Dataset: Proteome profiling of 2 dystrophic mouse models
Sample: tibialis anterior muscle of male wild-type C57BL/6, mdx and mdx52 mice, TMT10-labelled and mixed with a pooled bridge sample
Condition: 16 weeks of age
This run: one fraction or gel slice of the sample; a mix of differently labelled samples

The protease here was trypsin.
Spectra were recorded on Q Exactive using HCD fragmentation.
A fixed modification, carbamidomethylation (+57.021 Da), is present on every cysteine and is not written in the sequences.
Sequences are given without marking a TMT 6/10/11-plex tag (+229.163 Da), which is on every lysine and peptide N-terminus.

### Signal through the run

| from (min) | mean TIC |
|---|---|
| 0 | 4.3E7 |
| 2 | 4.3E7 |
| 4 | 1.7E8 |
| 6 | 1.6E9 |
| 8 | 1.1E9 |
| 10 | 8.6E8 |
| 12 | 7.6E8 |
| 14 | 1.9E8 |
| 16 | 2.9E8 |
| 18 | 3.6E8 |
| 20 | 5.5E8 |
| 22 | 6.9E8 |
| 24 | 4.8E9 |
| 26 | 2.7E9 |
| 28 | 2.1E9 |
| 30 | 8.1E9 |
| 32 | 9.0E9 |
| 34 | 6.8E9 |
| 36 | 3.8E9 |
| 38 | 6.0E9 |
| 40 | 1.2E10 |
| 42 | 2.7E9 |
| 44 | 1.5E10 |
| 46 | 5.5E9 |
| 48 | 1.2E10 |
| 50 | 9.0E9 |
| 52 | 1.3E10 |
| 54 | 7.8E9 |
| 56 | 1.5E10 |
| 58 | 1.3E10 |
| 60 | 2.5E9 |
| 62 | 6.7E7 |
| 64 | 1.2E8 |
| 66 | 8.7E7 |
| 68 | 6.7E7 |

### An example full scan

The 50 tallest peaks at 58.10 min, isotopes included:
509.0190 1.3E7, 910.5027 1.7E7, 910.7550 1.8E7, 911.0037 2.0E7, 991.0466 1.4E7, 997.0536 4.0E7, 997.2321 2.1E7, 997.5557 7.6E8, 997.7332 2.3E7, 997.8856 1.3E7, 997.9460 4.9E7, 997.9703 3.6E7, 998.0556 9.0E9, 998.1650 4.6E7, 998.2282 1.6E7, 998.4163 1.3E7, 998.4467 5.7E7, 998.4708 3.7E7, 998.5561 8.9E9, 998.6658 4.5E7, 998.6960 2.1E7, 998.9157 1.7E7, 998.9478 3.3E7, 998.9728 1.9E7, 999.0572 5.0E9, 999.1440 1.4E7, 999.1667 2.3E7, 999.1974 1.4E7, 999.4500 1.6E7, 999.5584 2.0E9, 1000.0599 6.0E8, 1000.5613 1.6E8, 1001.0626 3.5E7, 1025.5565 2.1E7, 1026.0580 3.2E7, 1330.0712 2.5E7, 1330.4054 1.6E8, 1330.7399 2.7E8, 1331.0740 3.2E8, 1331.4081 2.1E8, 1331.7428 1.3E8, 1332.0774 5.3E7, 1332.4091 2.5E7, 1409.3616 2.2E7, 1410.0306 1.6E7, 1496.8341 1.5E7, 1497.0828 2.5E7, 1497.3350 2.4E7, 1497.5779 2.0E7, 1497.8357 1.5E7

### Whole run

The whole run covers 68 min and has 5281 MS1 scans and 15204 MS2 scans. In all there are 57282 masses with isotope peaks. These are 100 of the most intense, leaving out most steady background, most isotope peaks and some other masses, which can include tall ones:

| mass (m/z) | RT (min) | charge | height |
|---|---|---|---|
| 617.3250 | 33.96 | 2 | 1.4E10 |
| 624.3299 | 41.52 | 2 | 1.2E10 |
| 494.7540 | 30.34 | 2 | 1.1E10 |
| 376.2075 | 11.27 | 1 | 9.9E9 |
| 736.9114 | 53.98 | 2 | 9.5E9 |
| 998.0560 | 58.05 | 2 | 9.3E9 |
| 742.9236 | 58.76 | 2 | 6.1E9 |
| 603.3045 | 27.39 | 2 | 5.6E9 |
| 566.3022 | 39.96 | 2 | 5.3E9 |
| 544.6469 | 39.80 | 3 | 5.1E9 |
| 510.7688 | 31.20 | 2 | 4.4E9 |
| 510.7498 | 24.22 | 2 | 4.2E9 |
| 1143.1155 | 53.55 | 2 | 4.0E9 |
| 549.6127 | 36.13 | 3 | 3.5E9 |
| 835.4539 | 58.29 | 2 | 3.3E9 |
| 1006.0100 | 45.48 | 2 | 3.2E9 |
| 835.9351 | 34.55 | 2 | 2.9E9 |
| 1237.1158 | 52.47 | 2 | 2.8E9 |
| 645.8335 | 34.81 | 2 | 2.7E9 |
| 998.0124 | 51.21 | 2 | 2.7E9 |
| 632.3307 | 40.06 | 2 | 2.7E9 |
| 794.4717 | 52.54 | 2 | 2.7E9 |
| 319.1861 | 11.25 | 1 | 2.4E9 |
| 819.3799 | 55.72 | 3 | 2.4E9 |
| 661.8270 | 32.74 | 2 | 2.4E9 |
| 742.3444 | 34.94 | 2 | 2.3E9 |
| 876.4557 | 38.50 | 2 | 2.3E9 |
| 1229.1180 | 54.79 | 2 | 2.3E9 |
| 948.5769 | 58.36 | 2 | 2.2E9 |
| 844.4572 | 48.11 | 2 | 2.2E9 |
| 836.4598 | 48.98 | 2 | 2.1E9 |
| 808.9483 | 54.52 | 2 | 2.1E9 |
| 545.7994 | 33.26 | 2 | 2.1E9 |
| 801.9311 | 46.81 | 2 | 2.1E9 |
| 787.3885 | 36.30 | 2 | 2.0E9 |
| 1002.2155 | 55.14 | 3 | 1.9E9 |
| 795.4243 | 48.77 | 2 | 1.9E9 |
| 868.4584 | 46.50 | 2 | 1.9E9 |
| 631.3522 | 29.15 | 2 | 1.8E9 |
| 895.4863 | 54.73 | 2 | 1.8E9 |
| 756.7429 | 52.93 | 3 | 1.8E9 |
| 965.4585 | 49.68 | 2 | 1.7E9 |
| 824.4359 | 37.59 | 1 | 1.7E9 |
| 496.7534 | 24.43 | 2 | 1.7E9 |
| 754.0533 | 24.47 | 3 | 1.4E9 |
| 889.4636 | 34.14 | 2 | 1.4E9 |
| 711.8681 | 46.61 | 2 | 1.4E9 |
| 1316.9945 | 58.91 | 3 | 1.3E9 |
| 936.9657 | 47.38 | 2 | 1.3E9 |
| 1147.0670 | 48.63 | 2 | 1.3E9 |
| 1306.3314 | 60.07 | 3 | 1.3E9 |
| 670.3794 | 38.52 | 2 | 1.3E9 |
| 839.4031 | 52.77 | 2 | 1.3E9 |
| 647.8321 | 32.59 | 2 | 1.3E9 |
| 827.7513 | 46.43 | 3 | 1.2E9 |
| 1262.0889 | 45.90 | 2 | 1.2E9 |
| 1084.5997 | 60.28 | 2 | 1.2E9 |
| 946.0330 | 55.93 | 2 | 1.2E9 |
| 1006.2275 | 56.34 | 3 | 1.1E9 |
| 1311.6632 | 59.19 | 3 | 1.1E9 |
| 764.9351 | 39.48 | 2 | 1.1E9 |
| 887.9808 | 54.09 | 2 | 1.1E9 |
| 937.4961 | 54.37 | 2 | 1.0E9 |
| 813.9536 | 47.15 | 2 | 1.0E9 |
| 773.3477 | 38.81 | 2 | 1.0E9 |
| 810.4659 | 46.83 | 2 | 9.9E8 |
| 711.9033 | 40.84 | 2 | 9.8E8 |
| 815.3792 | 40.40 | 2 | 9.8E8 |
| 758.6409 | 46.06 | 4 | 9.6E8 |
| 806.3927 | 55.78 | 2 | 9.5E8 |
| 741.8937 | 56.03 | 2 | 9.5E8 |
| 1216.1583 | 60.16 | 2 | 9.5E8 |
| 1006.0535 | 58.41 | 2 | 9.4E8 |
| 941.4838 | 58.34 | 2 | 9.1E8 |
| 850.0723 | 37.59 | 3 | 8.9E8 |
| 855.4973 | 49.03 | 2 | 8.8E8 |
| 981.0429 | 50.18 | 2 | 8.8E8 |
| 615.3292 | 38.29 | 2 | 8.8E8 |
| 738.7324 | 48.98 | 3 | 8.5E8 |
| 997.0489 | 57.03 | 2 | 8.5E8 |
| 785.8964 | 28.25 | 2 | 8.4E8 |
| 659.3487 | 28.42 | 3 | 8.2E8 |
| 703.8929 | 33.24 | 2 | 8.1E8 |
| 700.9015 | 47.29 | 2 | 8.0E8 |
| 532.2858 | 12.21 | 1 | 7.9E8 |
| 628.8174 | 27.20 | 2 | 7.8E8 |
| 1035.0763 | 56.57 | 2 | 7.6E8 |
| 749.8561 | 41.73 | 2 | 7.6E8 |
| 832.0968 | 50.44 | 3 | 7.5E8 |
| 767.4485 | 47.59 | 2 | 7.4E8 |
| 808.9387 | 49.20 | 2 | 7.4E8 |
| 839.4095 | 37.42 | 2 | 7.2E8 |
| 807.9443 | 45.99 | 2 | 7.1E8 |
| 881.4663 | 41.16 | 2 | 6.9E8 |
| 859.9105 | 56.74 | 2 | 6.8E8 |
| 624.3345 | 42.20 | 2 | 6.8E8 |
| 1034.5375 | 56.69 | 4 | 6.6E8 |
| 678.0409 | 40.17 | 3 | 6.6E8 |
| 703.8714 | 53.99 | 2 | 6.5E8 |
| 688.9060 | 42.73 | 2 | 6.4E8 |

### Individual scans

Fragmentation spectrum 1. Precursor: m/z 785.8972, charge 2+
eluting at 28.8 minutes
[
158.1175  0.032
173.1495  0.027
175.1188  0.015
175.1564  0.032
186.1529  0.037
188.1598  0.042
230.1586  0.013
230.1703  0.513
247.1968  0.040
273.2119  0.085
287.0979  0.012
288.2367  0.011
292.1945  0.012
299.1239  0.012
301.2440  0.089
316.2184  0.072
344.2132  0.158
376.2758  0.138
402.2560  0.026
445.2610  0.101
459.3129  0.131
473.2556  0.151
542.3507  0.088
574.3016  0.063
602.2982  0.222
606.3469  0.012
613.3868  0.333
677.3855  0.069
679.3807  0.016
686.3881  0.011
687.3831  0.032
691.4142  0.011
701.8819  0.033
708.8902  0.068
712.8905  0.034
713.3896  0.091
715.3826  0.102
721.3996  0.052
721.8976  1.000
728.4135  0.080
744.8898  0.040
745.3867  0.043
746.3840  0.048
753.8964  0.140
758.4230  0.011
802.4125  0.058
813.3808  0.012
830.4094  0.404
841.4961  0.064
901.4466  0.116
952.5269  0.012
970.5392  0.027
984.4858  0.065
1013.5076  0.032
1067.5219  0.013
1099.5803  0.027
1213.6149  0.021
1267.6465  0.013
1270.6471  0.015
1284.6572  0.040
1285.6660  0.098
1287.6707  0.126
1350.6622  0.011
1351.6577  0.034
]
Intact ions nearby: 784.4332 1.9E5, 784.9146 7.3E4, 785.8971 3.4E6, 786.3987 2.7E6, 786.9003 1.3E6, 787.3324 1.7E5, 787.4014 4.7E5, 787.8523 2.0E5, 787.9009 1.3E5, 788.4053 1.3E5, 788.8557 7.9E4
Best hit: NEELDAM(ox)M(ox)K
Confidence in the match: 99%
From: Myosin regulatory light chain 11 (Myl11, P97457)
Identified fragments: 230.1703 (cleaved tag) | 316.2184 (a1) | 344.2132 (b1) | 376.2758 (y1) | 445.2610 (a2) | 459.3129 (y2-CH4SO) | 473.2556 (b2) | 574.3016 (a3) | 602.2982 (b3) | 606.3469 (y3-CH4SO) | 677.3855 (y4-CH4SO) | 687.3831 (a4) | 715.3826 (b4) | 753.8964 (precursor-CH4SO 2+) | 802.4125 (a5) | 813.3808 (b5-NH3) | 830.4094 (b5) | 901.4466 (b6) | 984.4858 (b7-CH4SO)

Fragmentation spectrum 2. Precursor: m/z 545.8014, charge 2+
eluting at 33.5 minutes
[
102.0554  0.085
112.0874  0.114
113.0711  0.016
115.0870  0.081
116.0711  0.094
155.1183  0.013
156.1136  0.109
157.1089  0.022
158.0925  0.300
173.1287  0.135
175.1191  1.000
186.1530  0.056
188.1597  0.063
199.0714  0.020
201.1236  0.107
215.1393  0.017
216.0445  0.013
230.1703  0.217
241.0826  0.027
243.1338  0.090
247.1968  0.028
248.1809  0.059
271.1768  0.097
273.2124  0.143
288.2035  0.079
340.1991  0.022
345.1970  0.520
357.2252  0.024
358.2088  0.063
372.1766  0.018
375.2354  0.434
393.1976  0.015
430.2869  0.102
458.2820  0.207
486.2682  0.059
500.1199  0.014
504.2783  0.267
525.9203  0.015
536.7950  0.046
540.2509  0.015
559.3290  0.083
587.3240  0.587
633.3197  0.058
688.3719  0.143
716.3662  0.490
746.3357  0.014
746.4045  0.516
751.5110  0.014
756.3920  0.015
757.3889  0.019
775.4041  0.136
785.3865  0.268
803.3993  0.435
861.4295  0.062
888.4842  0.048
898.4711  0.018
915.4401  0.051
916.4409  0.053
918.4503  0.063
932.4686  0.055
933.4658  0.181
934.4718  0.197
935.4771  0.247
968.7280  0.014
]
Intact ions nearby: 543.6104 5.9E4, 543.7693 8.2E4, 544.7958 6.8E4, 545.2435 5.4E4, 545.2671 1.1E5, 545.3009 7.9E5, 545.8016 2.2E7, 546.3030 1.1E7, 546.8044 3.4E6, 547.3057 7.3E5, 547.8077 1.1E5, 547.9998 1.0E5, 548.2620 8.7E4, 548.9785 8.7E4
Best hit: DLEESIR
Confidence in the match: 99%
From: Nebulin (Neb, A0A571BF58)
Identified fragments: 102.0554 (imm E) | 112.0874 (imm R-NH3) | 157.1089 (y1-H2O) | 158.0925 (y1-NH3) | 173.1287 (int. SI-CO) | 175.1191 (y1) | 201.1236 (int. SI) | 215.1393 (int. LE-CO) | 230.1703 (cleaved tag) | 243.1338 (int. LE) | 271.1768 (y2-NH3) | 288.2035 (y2) | 345.1970 (b1) | 357.2252 (y3-H2O) | 358.2088 (y3-NH3) | 372.1766 (int. LEE) | 375.2354 (y3) | 430.2869 (a2) | 458.2820 (b2) | 486.2682 (y4-H2O) | 504.2783 (y4) | 536.7950 (precursor-H2O 2+) | 559.3290 (a3) | 587.3240 (b3) | 633.3197 (y5) | 688.3719 (a4) | 716.3662 (b4) | 746.4045 (y6) | 775.4041 (a5) | 785.3865 (b5-H2O) | 803.3993 (b5) | 898.4711 (b6-H2O)

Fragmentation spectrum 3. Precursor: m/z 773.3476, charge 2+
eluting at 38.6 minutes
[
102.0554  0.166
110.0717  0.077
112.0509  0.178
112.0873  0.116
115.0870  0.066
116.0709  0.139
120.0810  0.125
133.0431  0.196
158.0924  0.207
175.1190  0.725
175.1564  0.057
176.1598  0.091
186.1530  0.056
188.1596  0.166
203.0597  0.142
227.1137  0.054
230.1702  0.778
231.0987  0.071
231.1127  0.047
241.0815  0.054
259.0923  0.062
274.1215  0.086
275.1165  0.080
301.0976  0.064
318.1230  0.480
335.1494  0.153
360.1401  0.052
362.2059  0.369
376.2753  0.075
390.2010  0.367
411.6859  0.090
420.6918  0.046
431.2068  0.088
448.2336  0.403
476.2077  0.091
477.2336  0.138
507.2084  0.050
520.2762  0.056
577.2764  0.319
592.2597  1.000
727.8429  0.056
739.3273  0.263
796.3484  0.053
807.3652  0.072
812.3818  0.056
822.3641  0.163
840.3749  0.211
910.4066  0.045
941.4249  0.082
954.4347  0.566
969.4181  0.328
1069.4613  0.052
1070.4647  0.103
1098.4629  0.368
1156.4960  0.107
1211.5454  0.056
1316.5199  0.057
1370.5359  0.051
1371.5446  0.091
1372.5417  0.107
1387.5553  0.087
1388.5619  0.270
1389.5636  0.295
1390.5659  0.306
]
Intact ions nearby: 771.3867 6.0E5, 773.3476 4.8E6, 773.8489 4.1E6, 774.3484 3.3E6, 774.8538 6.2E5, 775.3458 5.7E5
Best hit: CSDFTEEICR
Confidence in the match: 99%
From: Isocitrate dehydrogenase [NAD] subunit alpha, mitochondrial (Idh3a, Q9D6R2)
Identified fragments: 102.0554 (imm E) | 112.0873 (imm R-NH3) | 120.0810 (imm F) | 133.0431 (imm C(cam)) | 158.0924 (y1-NH3) | 175.1190 (y1) | 230.1702 (cleaved tag) | 231.0987 (int. TE) | 241.0815 (int. EE-H2O) | 259.0923 (int. EE) | 274.1215 (int. IC) | 318.1230 (y2-NH3) | 335.1494 (y2) | 360.1401 (int. TEE) | 362.2059 (a1) | 390.2010 (b1) | 431.2068 (y3-NH3) | 448.2336 (y3) | 477.2336 (b2) | 507.2084 (int. FTEE) | 577.2764 (y4) | 592.2597 (b3) | 739.3273 (b4) | 807.3652 (y6) | 812.3818 (a5) | 822.3641 (b5-H2O) | 840.3749 (b5) | 941.4249 (a6) | 954.4347 (y7) | 969.4181 (b6) | 1069.4613 (y8) | 1070.4647 (a7) | 1098.4629 (b7) | 1156.4960 (y9) | 1211.5454 (b8)

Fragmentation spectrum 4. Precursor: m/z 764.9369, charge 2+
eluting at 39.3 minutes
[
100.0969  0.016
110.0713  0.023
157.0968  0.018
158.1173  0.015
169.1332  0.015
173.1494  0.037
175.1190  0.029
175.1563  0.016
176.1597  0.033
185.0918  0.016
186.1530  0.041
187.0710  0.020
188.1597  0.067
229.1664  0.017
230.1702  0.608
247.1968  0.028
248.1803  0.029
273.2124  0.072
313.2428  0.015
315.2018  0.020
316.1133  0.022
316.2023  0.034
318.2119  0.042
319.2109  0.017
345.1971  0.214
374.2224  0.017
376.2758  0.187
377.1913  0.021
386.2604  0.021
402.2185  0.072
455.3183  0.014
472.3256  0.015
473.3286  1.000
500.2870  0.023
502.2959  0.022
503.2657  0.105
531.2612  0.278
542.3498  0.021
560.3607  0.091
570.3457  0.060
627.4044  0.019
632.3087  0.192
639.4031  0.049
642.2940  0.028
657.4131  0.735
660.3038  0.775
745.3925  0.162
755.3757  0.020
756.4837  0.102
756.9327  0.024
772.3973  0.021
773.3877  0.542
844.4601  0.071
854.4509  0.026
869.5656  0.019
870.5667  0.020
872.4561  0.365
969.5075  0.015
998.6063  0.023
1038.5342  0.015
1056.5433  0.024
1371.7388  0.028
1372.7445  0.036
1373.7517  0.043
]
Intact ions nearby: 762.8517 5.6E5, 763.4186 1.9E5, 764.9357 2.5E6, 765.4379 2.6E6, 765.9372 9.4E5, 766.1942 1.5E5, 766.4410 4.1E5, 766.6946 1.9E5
Best hit: DGEEIVPSPK
Confidence in the match: 99%
From: Titin (Ttn, A2ASS6)
Identified fragments: 157.0968 (int. PS-CO) | 185.0918 (int. PS) | 187.0710 (int. GE) | 230.1702 (cleaved tag) | 316.1133 (int. GEE) | 345.1971 (b1) | 374.2224 (a2) | 376.2758 (y1) | 402.2185 (b2) | 455.3183 (y2-H2O) | 473.3286 (y2) | 503.2657 (a3) | 531.2612 (b3) | 542.3498 (y3-H2O) | 560.3607 (y3) | 632.3087 (a4) | 639.4031 (y4-H2O) | 642.2940 (b4-H2O) | 657.4131 (y4) | 660.3038 (b4) | 745.3925 (a5) | 755.3757 (b5-H2O) | 756.4837 (y5) | 773.3877 (b5) | 844.4601 (a6) | 854.4509 (b6-H2O) | 869.5656 (y6) | 870.5667 (y6 iso1) | 872.4561 (b6) | 969.5075 (b7) | 998.6063 (y7) | 1038.5342 (b8-H2O) | 1056.5433 (b8)

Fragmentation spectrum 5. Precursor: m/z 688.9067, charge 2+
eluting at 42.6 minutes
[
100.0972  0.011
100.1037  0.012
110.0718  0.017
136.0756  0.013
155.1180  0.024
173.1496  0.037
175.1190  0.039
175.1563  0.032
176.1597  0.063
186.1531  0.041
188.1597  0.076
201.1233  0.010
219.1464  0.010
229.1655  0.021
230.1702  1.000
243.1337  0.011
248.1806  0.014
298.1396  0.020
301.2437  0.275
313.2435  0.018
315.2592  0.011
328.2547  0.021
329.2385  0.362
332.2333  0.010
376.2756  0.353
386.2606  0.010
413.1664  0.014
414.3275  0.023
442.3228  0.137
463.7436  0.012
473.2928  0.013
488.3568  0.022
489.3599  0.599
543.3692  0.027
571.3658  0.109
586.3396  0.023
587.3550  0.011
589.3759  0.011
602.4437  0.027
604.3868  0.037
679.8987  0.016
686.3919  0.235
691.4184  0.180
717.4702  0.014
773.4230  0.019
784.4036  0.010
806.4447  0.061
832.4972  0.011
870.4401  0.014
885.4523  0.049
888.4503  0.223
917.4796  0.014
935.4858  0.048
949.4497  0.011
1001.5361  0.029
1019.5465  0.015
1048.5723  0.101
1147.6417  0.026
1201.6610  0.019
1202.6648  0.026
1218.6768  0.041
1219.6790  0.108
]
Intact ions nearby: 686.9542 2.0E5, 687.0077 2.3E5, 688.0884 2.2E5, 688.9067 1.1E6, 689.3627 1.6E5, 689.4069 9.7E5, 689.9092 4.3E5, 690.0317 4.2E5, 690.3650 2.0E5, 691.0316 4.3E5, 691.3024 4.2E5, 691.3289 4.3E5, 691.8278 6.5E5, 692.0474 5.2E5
Best hit: VLEDSDLK
Confidence in the match: 99%
From: Endoplasmic reticulum chaperone BiP (Hspa5, P20029)
Identified fragments: 230.1702 (cleaved tag) | 243.1337 (int. LE) | 301.2437 (a1) | 329.2385 (b1) | 376.2756 (y1) | 414.3275 (a2) | 442.3228 (b2) | 489.3599 (y2) | 543.3692 (a3) | 571.3658 (b3) | 587.3550 (y3-NH3) | 604.3868 (y3) | 679.8987 (precursor-H2O 2+) | 686.3919 (b4) | 691.4184 (y4) | 773.4230 (b5) | 806.4447 (y5) | 870.4401 (b6-H2O) | 888.4503 (b6) | 917.4796 (y6-H2O) | 935.4858 (y6) | 1001.5361 (b7) | 1048.5723 (y7)

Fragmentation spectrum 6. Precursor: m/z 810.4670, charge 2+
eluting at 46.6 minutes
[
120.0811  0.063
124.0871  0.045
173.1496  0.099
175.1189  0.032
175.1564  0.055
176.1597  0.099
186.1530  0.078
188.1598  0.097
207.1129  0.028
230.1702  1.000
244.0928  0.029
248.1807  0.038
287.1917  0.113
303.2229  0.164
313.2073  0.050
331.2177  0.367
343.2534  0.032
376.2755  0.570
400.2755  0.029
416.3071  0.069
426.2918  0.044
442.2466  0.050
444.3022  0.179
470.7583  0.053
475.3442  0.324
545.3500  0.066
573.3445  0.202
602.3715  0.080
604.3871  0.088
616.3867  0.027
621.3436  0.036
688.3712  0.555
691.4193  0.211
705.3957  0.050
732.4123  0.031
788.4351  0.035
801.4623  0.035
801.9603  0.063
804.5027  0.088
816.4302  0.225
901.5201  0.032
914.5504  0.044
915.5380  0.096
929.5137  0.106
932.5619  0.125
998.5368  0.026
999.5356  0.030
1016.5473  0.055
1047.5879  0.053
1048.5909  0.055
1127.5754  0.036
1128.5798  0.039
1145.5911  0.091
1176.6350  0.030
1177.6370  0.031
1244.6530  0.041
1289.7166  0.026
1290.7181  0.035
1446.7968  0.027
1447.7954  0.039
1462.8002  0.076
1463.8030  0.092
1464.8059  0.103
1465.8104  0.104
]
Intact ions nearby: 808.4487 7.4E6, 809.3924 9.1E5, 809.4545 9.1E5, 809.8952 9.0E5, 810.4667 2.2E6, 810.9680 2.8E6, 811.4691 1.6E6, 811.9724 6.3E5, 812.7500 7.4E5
Best hit: TLEDQLSEVK
Confidence in the match: 99%
From: Myosin-4 (Myh4, Q5SX39)
Identified fragments: 230.1702 (cleaved tag) | 244.0928 (int. DQ) | 303.2229 (a1) | 331.2177 (b1) | 376.2755 (y1) | 416.3071 (a2) | 426.2918 (b2-H2O) | 444.3022 (b2) | 475.3442 (y2) | 545.3500 (a3) | 573.3445 (b3) | 604.3871 (y3) | 688.3712 (b4) | 691.4193 (y4) | 788.4351 (a5) | 801.4623 (precursor-H2O 2+) | 801.9603 (precursor-NH3 2+) | 804.5027 (y5) | 816.4302 (b5) | 901.5201 (a6) | 914.5504 (y6-H2O) | 915.5380 (y6-NH3) | 929.5137 (b6) | 932.5619 (y6) | 998.5368 (b7-H2O) | 999.5356 (b7-H2O iso1) | 1016.5473 (b7) | 1047.5879 (y7) | 1048.5909 (y7 iso1) | 1127.5754 (b8-H2O) | 1128.5798 (b8-H2O iso1) | 1145.5911 (b8) | 1176.6350 (y8) | 1177.6370 (y8 iso1) | 1244.6530 (b9) | 1289.7166 (y9) | 1290.7181 (y9 iso1)

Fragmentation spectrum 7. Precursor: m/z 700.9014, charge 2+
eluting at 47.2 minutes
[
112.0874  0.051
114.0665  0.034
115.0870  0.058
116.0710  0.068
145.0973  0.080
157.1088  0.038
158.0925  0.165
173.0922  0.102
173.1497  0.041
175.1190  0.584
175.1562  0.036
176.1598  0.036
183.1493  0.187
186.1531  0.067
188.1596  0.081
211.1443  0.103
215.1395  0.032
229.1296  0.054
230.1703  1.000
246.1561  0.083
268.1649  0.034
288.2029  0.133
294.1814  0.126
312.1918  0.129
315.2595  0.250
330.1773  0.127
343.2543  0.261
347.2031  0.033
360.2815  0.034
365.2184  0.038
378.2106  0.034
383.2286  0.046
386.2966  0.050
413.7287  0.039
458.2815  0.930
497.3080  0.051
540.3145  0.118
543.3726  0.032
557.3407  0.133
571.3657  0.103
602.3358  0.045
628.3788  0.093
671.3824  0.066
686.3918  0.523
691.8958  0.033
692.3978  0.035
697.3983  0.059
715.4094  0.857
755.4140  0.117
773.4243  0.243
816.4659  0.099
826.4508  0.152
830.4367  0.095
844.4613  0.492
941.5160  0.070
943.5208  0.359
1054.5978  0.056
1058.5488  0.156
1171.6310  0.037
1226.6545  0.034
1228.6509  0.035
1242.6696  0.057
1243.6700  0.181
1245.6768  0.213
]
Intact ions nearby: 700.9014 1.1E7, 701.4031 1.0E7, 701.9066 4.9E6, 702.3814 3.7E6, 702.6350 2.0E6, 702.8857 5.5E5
Best hit: LDIDSAPITAR
Confidence in the match: 99%
From: Pyruvate kinase PKM (Pkm, P52480)
Identified fragments: 112.0874 (imm R-NH3) | 145.0973 (int. TA-CO) | 157.1088 (y1-H2O) | 158.0925 (y1-NH3) | 173.0922 (int. TA) | 175.1190 (y1) | 183.1493 (int. PI-CO) | 211.1443 (int. PI) | 215.1395 (int. IT) | 229.1296 (y2-NH3) | 230.1703 (cleaved tag) | 246.1561 (y2) | 294.1814 (int. PIT-H2O) | 312.1918 (int. PIT) | 315.2595 (a1) | 330.1773 (y3-NH3) | 343.2543 (b1) | 347.2031 (y3) | 383.2286 (int. APIT) | 458.2815 (b2) | 540.3145 (y5-NH3) | 543.3726 (a3) | 557.3407 (y5) | 571.3657 (b3) | 628.3788 (y6) | 686.3918 (b4) | 691.8958 (precursor-H2O 2+) | 692.3978 (precursor-H2O 2+ iso1) | 697.3983 (y7-H2O) | 715.4094 (y7) | 755.4140 (b5-H2O) | 773.4243 (b5) | 816.4659 (a6) | 826.4508 (b6-H2O) | 830.4367 (y8) | 844.4613 (b6) | 941.5160 (b7) | 943.5208 (y9) | 1054.5978 (b8) | 1058.5488 (y10)

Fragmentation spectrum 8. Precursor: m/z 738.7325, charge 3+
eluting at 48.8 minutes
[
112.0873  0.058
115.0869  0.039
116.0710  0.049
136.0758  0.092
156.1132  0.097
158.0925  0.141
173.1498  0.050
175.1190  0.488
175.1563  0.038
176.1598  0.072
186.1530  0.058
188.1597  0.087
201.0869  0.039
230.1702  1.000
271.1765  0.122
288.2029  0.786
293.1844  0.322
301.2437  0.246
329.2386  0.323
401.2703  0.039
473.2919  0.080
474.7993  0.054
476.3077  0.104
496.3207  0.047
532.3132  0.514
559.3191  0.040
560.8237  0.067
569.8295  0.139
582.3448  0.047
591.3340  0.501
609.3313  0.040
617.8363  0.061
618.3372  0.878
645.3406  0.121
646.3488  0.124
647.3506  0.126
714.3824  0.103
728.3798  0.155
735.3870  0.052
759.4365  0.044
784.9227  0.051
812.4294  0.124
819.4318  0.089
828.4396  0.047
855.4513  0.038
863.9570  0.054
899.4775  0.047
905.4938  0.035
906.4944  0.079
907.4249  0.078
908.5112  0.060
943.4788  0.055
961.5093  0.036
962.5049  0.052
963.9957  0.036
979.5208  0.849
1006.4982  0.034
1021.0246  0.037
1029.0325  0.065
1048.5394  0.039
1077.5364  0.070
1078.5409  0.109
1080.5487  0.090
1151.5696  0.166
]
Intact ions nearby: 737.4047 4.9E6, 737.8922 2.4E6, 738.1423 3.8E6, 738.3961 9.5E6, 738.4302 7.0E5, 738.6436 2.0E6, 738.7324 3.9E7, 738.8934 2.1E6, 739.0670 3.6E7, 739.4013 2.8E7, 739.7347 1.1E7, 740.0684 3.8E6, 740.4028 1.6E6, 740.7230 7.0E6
Best hit: VFDKDGN(deam)GYISAAELR
Confidence in the match: 99%
From: Calmodulin-1 (Calm1, P0DP26)
Identified fragments: 112.0873 (imm R-NH3) | 136.0758 (imm Y) | 158.0925 (y1-NH3) | 175.1190 (y1) | 201.0869 (int. AE) | 230.1702 (cleaved tag) | 271.1765 (y2-NH3) | 288.2029 (y2) | 301.2437 (a1) | 329.2386 (b1) | 473.2919 (int. DK) | 474.7993 (b4 2+) | 476.3077 (b2) | 532.3132 (b5 2+) | 559.3191 (y5) | 560.8237 (b6 2+) | 591.3340 (b3) | 609.3313 (b7-H2O 2+) | 618.3372 (b7 2+) | 645.3406 (int. DKDG) | 646.3488 (y6) | 728.3798 (b9 2+) | 735.3870 (int. FDKD) | 759.4365 (y7) | 784.9227 (b10 2+) | 812.4294 (y13 2+) | 819.4318 (b11-H2O 2+) | 828.4396 (b11 2+) | 855.4513 (b12-NH3 2+) | 863.9570 (b12 2+) | 899.4775 (b13 2+) | 943.4788 (y15 2+) | 961.5093 (y9-H2O) | 963.9957 (b14 2+) | 979.5208 (y9) | 1151.5696 (y11)

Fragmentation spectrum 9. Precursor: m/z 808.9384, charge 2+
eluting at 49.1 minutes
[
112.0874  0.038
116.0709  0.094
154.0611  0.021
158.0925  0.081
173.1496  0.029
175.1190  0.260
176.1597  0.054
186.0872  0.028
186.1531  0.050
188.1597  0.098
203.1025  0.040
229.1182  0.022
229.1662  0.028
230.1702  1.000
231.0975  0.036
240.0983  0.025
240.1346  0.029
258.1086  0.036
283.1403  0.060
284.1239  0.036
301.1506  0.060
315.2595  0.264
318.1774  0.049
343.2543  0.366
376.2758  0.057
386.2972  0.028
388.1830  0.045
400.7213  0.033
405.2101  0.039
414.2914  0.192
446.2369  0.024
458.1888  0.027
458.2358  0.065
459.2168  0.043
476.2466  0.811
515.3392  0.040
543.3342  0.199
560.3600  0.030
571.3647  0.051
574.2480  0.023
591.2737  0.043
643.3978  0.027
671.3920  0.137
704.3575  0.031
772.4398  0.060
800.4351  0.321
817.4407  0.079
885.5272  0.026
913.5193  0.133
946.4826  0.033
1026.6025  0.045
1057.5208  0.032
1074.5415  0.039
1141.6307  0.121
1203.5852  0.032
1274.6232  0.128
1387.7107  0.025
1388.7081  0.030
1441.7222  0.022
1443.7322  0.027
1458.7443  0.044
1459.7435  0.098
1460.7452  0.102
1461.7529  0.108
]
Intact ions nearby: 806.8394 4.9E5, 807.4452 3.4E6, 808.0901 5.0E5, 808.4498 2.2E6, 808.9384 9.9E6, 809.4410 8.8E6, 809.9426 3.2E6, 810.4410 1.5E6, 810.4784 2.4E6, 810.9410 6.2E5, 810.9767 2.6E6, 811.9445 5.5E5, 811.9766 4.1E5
Best hit: IAEQELLDASE(me)R
Confidence in the match: 90%
From: Myosin-1 (Myh1, Q5SX40) (or a close relative)
Identified fragments: 112.0874 (imm R-NH3) | 158.0925 (y1-NH3) | 175.1190 (y1) | 203.1025 (int. SE(me)-CO) | 229.1182 (int. LD) | 230.1702 (cleaved tag) | 231.0975 (int. SE(me)) | 240.0983 (int. EQ-H2O) | 258.1086 (int. EQ) | 301.1506 (y2-NH3) | 315.2595 (a1) | 318.1774 (y2) | 343.2543 (b1) | 386.2972 (a2) | 388.1830 (y3-NH3) | 405.2101 (y3) | 414.2914 (b2) | 458.1888 (int. AEQE) | 458.2358 (y4-H2O) | 459.2168 (y4-NH3) | 476.2466 (y4) | 515.3392 (a3) | 543.3342 (b3) | 574.2480 (y5-NH3) | 591.2737 (y5) | 643.3978 (a4) | 671.3920 (b4) | 704.3575 (y6) | 772.4398 (a5) | 800.4351 (b5) | 817.4407 (y7) | 885.5272 (a6) | 913.5193 (b6) | 946.4826 (y8) | 1026.6025 (b7) | 1057.5208 (y9-NH3) | 1074.5415 (y9) | 1141.6307 (b8) | 1203.5852 (y10) | 1274.6232 (y11)

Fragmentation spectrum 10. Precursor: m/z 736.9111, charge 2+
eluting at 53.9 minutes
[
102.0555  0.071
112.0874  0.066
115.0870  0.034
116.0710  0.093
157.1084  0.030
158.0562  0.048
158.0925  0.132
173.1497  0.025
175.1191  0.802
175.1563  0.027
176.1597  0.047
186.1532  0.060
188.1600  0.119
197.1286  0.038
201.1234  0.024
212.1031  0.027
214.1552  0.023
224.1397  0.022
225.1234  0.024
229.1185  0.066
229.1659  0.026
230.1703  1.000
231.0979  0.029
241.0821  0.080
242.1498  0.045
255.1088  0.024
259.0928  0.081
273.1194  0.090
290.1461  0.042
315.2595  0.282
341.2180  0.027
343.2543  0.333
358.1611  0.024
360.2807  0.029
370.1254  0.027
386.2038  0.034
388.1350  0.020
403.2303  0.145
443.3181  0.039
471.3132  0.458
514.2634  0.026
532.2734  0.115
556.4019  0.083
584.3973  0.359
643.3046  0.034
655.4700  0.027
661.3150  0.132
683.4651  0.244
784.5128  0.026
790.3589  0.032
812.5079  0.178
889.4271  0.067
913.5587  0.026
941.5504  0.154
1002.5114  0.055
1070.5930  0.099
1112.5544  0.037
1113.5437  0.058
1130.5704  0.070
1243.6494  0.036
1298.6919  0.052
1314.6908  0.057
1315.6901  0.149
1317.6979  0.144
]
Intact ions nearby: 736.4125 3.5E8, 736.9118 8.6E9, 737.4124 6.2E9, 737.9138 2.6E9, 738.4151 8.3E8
Best hit: IQLVEEELDR
Confidence in the match: 99%
From: Tropomyosin alpha-1 chain (Tpm1, P58771) (or a close relative)
Identified fragments: 102.0555 (imm E) | 112.0874 (imm R-NH3) | 157.1084 (y1-H2O) | 158.0925 (y1-NH3) | 175.1191 (y1) | 201.1234 (int. VE-CO) | 214.1552 (int. QL-CO) | 229.1185 (int. VE) | 230.1703 (cleaved tag) | 231.0979 (int. EE-CO) | 241.0821 (int. EE-H2O) | 242.1498 (int. QL) | 259.0928 (int. EE) | 273.1194 (y2-NH3) | 290.1461 (y2) | 315.2595 (a1) | 341.2180 (int. QLV) | 343.2543 (b1) | 358.1611 (int. VEE) | 370.1254 (int. EEE-H2O) | 386.2038 (y3-NH3) | 388.1350 (int. EEE) | 403.2303 (y3) | 443.3181 (a2) | 471.3132 (b2) | 514.2634 (y4-H2O) | 532.2734 (y4) | 556.4019 (a3) | 584.3973 (b3) | 643.3046 (y5-H2O) | 655.4700 (a4) | 661.3150 (y5) | 683.4651 (b4) | 784.5128 (a5) | 790.3589 (y6) | 812.5079 (b5) | 889.4271 (y7) | 913.5587 (a6) | 941.5504 (b6) | 1002.5114 (y8) | 1070.5930 (b7) | 1112.5544 (y9-H2O) | 1113.5437 (y9-NH3) | 1130.5704 (y9)

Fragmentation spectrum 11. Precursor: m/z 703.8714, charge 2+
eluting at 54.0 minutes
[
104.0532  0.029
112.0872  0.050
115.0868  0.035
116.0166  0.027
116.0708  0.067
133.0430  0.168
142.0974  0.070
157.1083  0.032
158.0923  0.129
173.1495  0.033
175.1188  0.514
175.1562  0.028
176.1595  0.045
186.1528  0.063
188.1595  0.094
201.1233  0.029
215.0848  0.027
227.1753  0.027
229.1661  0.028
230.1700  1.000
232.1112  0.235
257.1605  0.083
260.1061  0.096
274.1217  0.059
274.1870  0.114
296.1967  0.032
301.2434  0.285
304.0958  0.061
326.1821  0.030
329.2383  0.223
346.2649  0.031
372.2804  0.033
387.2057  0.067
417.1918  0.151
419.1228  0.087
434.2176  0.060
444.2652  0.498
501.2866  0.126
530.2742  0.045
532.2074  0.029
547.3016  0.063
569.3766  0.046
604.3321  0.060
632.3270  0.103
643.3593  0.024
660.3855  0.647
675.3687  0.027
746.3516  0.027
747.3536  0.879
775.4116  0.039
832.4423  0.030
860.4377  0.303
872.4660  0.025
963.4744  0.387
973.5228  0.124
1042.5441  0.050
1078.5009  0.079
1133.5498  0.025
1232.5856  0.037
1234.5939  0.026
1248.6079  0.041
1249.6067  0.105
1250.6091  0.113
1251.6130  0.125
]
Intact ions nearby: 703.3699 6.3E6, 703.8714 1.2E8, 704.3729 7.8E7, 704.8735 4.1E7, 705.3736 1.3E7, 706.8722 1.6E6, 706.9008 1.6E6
Best hit: VDGMDILCVR
Confidence in the match: 99%
From: Pyruvate dehydrogenase E1 component subunit alpha, somatic form, mitochondrial (Pdha1, P35486)
Identified fragments: 104.0532 (imm M) | 112.0872 (imm R-NH3) | 133.0430 (imm C(cam)) | 157.1083 (y1-H2O) | 158.0923 (y1-NH3) | 175.1188 (y1) | 227.1753 (int. IL) | 230.1700 (cleaved tag) | 232.1112 (int. CV-CO) | 257.1605 (y2-NH3) | 260.1061 (int. CV) | 274.1217 (int. LC) | 274.1870 (y2) | 301.2434 (a1) | 304.0958 (int. DGM) | 329.2383 (b1) | 387.2057 (int. ILC) | 417.1918 (y3-NH3) | 419.1228 (int. DGMD) | 434.2176 (y3) | 444.2652 (b2) | 501.2866 (b3) | 530.2742 (y4-NH3) | 547.3016 (y4) | 604.3321 (a4) | 632.3270 (b4) | 643.3593 (y5-NH3) | 660.3855 (y5) | 747.3536 (b5) | 775.4116 (y6) | 832.4423 (a6) | 860.4377 (b6) | 963.4744 (y8) | 973.5228 (b7) | 1078.5009 (y9) | 1133.5498 (b8)

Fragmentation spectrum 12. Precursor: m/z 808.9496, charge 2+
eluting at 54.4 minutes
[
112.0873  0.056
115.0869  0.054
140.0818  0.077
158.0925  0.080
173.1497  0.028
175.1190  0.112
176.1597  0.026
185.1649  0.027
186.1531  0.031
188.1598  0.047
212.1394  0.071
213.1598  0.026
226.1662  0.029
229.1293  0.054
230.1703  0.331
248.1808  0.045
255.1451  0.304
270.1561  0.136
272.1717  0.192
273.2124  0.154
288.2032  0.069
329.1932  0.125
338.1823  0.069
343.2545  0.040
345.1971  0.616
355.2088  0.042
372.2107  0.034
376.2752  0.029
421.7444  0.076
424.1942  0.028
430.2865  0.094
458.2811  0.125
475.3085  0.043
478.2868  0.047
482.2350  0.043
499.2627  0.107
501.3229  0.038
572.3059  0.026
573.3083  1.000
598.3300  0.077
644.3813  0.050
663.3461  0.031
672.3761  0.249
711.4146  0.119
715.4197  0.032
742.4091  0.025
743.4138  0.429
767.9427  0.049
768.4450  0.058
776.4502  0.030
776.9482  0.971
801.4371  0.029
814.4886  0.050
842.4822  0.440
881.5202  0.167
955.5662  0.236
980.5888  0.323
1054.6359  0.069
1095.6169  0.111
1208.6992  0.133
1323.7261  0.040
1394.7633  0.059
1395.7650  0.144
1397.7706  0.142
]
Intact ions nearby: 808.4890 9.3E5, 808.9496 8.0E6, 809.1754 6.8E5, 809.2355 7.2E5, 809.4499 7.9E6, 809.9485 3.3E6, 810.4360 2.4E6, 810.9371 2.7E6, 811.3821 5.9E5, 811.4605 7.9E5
Best hit: DLDVAVLVGSM(ox)PR
Confidence in the match: 99%
From: Malate dehydrogenase, cytoplasmic (Mdh1, P14152)
Identified fragments: 112.0873 (imm R-NH3) | 158.0925 (y1-NH3) | 175.1190 (y1) | 185.1649 (int. VL-CO) | 213.1598 (int. VL) | 230.1703 (cleaved tag) | 255.1451 (y2-NH3) | 272.1717 (y2) | 345.1971 (b1) | 355.2088 (y3-CH4SO) | 430.2865 (a2) | 458.2811 (b2) | 499.2627 (y5-CH4SO) | 573.3083 (b3) | 598.3300 (y6-CH4SO) | 644.3813 (a4) | 672.3761 (b4) | 711.4146 (y7-CH4SO) | 715.4197 (a5) | 743.4138 (b5) | 776.9482 (precursor-CH4SO 2+) | 814.4886 (a6) | 842.4822 (b6) | 881.5202 (y9-CH4SO) | 955.5662 (b7) | 980.5888 (y10-CH4SO) | 1054.6359 (b8) | 1095.6169 (y11-CH4SO) | 1208.6992 (y12-CH4SO)

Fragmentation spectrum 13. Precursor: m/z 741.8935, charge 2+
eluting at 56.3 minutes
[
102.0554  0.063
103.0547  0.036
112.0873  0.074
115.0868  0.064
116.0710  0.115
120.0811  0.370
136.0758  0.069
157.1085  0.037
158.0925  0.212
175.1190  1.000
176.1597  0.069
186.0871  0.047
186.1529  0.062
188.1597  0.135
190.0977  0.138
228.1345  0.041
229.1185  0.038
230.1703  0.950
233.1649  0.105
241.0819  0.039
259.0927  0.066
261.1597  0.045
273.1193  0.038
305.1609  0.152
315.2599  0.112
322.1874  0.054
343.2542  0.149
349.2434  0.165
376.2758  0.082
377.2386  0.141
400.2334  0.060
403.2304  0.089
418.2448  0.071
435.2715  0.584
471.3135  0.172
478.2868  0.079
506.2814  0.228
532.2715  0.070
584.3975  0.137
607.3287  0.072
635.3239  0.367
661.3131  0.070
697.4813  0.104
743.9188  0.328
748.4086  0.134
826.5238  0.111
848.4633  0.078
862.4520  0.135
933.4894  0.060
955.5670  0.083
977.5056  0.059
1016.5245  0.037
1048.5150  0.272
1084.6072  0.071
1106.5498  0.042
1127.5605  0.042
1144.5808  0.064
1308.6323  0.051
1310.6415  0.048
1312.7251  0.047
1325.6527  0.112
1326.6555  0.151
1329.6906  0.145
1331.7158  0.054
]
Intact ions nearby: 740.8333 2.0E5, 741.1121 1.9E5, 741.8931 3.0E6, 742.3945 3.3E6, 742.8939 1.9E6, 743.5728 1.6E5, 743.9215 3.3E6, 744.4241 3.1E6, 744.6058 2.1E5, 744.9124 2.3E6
Best hit: FEELNADLFR
Confidence in the match: 99%
From: Heat shock cognate 71 kDa protein (Hspa8, P63017) (or a close relative)
Identified fragments: 102.0554 (imm E) | 112.0873 (imm R-NH3) | 120.0811 (imm F) | 157.1085 (y1-H2O) | 158.0925 (y1-NH3) | 175.1190 (y1) | 186.0871 (int. NA) | 228.1345 (int. LN) | 229.1185 (int. DL) | 230.1703 (cleaved tag) | 233.1649 (int. LF-CO) | 241.0819 (int. EE-H2O) | 259.0927 (int. EE) | 261.1597 (int. LF) | 305.1609 (y2-NH3) | 322.1874 (y2) | 349.2434 (a1) | 377.2386 (b1) | 418.2448 (y3-NH3) | 435.2715 (y3) | 478.2868 (a2) | 506.2814 (b2) | 607.3287 (a3) | 635.3239 (b3) | 748.4086 (b4) | 848.4633 (y7) | 862.4520 (b5) | 933.4894 (b6) | 977.5056 (y8) | 1048.5150 (b7) | 1106.5498 (y9) | 1144.5808 (b8-NH3)

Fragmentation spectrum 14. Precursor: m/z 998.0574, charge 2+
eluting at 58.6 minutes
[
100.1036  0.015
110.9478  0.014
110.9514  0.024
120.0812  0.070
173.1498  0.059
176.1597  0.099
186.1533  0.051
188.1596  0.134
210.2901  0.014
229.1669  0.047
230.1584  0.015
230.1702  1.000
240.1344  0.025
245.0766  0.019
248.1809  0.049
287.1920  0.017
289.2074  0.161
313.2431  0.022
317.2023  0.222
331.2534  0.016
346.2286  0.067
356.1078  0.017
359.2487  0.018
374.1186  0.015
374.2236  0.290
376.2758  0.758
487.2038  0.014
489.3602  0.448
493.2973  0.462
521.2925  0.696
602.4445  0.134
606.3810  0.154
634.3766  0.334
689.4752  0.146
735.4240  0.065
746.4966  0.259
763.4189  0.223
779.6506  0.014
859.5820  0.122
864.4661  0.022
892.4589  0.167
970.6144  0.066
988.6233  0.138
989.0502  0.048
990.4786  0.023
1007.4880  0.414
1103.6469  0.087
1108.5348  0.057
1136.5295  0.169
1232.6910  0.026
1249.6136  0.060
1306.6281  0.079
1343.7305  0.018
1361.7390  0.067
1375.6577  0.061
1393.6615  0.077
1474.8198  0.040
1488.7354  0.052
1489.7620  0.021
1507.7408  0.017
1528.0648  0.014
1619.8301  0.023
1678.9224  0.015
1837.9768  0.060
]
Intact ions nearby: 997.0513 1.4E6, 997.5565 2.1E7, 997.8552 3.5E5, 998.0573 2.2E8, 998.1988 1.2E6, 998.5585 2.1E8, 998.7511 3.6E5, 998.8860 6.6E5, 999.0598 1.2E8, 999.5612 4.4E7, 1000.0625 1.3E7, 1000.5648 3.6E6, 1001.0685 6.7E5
Best hit: SGFIEEDELGSILK
Confidence in the match: 99%
From: Parvalbumin alpha (Pvalb, P32848)
Identified fragments: 120.0812 (imm F) | 230.1702 (cleaved tag) | 245.0766 (int. ED) | 289.2074 (a1) | 317.2023 (b1) | 346.2286 (a2) | 356.1078 (int. EED-H2O) | 359.2487 (y1-NH3) | 374.1186 (int. EED) | 374.2236 (b2) | 376.2758 (y1) | 487.2038 (int. IEED) | 489.3602 (y2) | 493.2973 (a3) | 521.2925 (b3) | 602.4445 (y3) | 606.3810 (a4) | 634.3766 (b4) | 689.4752 (y4) | 735.4240 (a5) | 746.4966 (y5) | 763.4189 (b5) | 859.5820 (y6) | 864.4661 (a6) | 892.4589 (b6) | 970.6144 (y7-H2O) | 988.6233 (y7) | 989.0502 (precursor-H2O 2+) | 1007.4880 (b7) | 1103.6469 (y8) | 1108.5348 (a8) | 1136.5295 (b8) | 1232.6910 (y9) | 1249.6136 (b9) | 1306.6281 (b10) | 1343.7305 (y10-H2O) | 1361.7390 (y10) | 1375.6577 (b11-H2O) | 1393.6615 (b11) | 1474.8198 (y11) | 1488.7354 (b12-H2O) | 1619.8301 (b13) | 1678.9224 (y13)

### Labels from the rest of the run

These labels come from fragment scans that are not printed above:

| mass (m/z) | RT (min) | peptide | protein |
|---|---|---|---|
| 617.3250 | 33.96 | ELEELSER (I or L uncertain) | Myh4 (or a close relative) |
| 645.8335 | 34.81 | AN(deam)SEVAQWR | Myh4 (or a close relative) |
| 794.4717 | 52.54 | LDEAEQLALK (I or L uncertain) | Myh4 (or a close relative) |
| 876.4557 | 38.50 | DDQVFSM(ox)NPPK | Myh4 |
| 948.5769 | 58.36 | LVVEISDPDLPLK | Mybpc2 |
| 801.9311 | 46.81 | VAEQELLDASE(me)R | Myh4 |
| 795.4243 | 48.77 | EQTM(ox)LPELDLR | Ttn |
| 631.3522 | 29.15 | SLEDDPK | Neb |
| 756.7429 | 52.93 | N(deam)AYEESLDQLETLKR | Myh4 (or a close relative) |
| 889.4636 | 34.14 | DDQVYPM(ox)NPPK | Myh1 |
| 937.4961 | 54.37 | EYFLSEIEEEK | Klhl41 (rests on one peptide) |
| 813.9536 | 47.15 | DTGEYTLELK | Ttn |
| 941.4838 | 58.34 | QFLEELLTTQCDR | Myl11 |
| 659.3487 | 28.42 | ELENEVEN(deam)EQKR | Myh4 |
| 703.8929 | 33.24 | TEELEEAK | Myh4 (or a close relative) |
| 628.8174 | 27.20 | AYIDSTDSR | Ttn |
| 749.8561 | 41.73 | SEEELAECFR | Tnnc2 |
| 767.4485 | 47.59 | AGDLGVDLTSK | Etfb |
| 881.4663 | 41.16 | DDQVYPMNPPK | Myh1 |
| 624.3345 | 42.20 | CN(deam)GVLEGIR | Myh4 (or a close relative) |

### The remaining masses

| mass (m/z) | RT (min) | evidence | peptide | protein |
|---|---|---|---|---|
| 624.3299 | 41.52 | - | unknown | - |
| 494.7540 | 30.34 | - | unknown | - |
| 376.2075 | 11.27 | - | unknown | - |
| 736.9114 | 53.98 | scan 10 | IQLVEEELDR | Tpm1 (or a close relative) |
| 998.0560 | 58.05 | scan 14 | SGFIEEDELGSILK | Pvalb |
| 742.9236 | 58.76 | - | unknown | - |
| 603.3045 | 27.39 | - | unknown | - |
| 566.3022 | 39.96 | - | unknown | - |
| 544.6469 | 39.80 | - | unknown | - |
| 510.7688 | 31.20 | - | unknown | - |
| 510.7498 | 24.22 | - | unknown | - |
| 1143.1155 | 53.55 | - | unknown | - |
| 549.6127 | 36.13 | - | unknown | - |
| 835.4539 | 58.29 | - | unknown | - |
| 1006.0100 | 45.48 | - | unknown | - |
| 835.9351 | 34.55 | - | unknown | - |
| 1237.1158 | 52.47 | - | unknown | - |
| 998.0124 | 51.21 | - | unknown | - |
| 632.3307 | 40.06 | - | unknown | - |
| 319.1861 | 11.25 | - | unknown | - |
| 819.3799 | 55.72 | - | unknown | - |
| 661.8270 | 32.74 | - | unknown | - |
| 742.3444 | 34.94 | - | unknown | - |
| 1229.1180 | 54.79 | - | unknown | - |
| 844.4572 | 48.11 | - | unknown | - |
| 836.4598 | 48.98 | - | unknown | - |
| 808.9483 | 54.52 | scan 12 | DLDVAVLVGSM(ox)PR | Mdh1 |
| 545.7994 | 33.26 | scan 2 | DLEESIR | Neb |
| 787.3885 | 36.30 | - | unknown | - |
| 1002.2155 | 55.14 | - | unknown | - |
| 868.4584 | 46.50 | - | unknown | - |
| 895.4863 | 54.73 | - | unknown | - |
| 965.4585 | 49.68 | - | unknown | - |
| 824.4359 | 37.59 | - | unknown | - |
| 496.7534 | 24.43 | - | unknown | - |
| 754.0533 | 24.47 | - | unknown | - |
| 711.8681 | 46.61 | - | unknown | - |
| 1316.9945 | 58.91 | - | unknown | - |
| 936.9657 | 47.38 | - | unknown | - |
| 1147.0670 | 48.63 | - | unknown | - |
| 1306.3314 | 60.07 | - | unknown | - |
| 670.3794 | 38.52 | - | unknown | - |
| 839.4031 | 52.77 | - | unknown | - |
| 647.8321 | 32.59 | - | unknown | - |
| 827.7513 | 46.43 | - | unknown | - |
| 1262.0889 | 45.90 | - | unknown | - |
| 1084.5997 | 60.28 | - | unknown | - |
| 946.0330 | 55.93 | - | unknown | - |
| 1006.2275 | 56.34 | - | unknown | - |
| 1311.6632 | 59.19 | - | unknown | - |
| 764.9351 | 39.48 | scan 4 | DGEEIVPSPK | Ttn |
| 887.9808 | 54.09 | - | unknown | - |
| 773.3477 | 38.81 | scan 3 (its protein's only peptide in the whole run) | CSDFTEEICR | Idh3a (rests on one peptide) |
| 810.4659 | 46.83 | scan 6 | TLEDQLSEVK | Myh4 |
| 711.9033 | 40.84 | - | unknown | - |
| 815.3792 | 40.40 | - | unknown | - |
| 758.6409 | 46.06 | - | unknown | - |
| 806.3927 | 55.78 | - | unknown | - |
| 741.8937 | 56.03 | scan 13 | FEELNADLFR | Hspa8 (or a close relative) |
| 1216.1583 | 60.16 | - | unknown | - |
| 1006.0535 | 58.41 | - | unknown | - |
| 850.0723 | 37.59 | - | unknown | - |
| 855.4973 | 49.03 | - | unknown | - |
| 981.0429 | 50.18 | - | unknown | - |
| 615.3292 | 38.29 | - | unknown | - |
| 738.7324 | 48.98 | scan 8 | VFDKDGN(deam)GYISAAELR | Calm1 |
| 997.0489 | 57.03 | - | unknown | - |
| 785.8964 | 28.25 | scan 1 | NEELDAM(ox)M(ox)K | Myl11 |
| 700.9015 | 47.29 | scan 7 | LDIDSAPITAR | Pkm |
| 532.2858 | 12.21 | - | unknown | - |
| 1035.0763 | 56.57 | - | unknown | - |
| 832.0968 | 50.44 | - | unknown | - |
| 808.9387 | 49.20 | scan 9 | IAEQELLDASE(me)R | Myh1 (or a close relative) |
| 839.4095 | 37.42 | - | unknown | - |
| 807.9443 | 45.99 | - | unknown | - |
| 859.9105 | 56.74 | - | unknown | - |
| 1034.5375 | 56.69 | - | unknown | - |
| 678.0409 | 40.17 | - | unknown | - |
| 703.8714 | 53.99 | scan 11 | VDGMDILCVR | Pdha1 |
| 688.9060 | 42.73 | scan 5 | VLEDSDLK | Hspa5 |

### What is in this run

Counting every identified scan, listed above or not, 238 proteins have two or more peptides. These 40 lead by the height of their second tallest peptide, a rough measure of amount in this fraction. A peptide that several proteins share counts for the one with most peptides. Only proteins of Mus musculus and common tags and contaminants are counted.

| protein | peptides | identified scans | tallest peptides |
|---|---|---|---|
| Actin, alpha skeletal muscle (Acta1, P68134) | 14 | 63 | 7.4E9 5.3E9 6.1E8 |
| Myosin-4 (Myh4, Q5SX39) | 83 | 182 | 1.4E10 2.7E9 2.7E9 |
| Nebulin (Neb, A0A571BF58) | 48 | 64 | 2.1E9 1.8E9 5.9E8 |
| Titin (Ttn, A2ASS6) | 183 | 233 | 1.9E9 1.1E9 1.0E9 |
| Myosin regulatory light chain 11 (Myl11, P97457) | 14 | 35 | 9.1E8 8.4E8 3.7E8 |
| Myosin-1 (Myh1, Q5SX40) | 23 | 47 | 1.4E9 7.4E8 2.7E8 |
| Myosin light chain 1/3, skeletal muscle isoform (Myl1, P05977) | 10 | 15 | 5.3E8 5.2E8 7.4E7 |
| 60 kDa heat shock protein, mitochondrial (Hspd1, P63038) | 2 | 5 | 5.1E8 3.8E8 |
| Tropomyosin alpha-1 chain (Tpm1, P58771) | 21 | 38 | 9.5E9 3.3E8 2.3E8 |
| Parvalbumin alpha (Pvalb, P32848) | 4 | 13 | 9.3E9 3.3E8 2.7E7 |
| Pyruvate kinase PKM (Pkm, P52480) | 9 | 11 | 8.0E8 2.8E8 6.6E7 |
| Glycogen phosphorylase, muscle form (Pygm, Q9WUB3) | 15 | 19 | 2.7E8 2.3E8 2.2E8 |
| Myosin-binding protein C, fast-type (Mybpc2, Q5XKE0) | 12 | 17 | 2.2E9 2.0E8 1.6E8 |
| Plectin (Plec, Q9QXS1) | 17 | 21 | 3.4E8 1.9E8 4.4E7 |
| Filamin-C (Flnc, Q8VHX6) | 13 | 18 | 2.3E8 1.9E8 8.8E7 |
| L-lactate dehydrogenase A chain (Ldha, P06151) | 4 | 5 | 4.4E8 1.7E8 1.5E8 |
| Sarcoplasmic/endoplasmic reticulum calcium ATPase 1 (Atp2a1, Q8R429) | 13 | 16 | 2.7E8 1.5E8 7.8E7 |
| ATP synthase F(1) complex subunit alpha, mitochondrial (Atp5f1a, Q03265) | 12 | 15 | 1.7E8 1.3E8 1.3E8 |
| Albumin (Alb, P07724) | 6 | 8 | 2.4E8 1.3E8 3.7E7 |
| Troponin I, fast skeletal muscle (Tnni2, P13412) | 3 | 7 | 1.9E8 1.3E8 1.3E8 |
| ADP/ATP translocase 1 (Slc25a4, P48962) | 3 | 6 | 2.6E8 1.3E8 2.0E7 |
| Myosin-binding protein C, slow-type (Mybpc1, Q6P6L5) | 15 | 18 | 6.3E8 1.2E8 1.9E7 |
| Glyceraldehyde-3-phosphate dehydrogenase (Gapdh, P16858) | 6 | 9 | 3.1E8 1.2E8 2.5E7 |
| Malate dehydrogenase, cytoplasmic (Mdh1, P14152) | 4 | 7 | 2.1E9 1.2E8 2.0E7 |
| Creatine kinase M-type (Ckm, P07310) | 15 | 23 | 2.1E8 1.1E8 7.8E7 |
| Pyruvate dehydrogenase E1 component subunit alpha, somatic form, mitochondrial (Pdha1, P35486) | 2 | 4 | 6.5E8 1.1E8 |
| Annexin A4 (Anxa4, P97429) | 3 | 3 | 1.4E8 1.0E8 1.9E6 |
| Cytochrome b-c1 complex subunit Rieske, mitochondrial (Uqcrfs1, Q9CR68) | 4 | 5 | 2.2E8 9.6E7 4.1E7 |
| Isoform 3 of Titin (Ttn, A2ASS6-3) | 4 | 5 | 1.1E8 9.5E7 2.5E6 |
| Troponin C, skeletal muscle (Tnnc2, P20801) | 8 | 11 | 7.6E8 8.6E7 4.5E7 |
| Heat shock cognate 71 kDa protein (Hspa8, P63017) | 6 | 7 | 9.5E8 7.9E7 2.2E7 |
| Fructose-bisphosphate aldolase A (Aldoa, P05064) | 7 | 10 | 2.5E9 7.7E7 2.3E7 |
| Phosphoglycerate mutase 2 (Pgam2, O70250) | 3 | 4 | 2.7E8 7.7E7 6.3E7 |
| Beta-enolase (Eno3, P21550) | 7 | 11 | 4.1E8 7.4E7 1.8E7 |
| ATP synthase F(1) complex catalytic subunit beta, mitochondrial (Atp5f1b, P56480) | 5 | 5 | 1.3E8 7.3E7 6.3E6 |
| Sarcalumenin (Srl, Q7TQ48) | 6 | 8 | 2.4E8 6.2E7 3.2E7 |
| Protein unc-45 homolog B (Unc45b, Q8CGY6) | 3 | 3 | 6.9E7 6.2E7 9.5E5 |
| AHNAK nucleoprotein (Ahnak, E9Q616) | 6 | 7 | 6.0E7 5.4E7 4.4E6 |
| Alpha-actinin-2 (Actn2, Q9JI91) | 10 | 13 | 5.8E7 5.2E7 3.0E7 |
| Obscurin (Obscn, A2AAJ9) | 9 | 10 | 9.8E7 5.0E7 2.2E7 |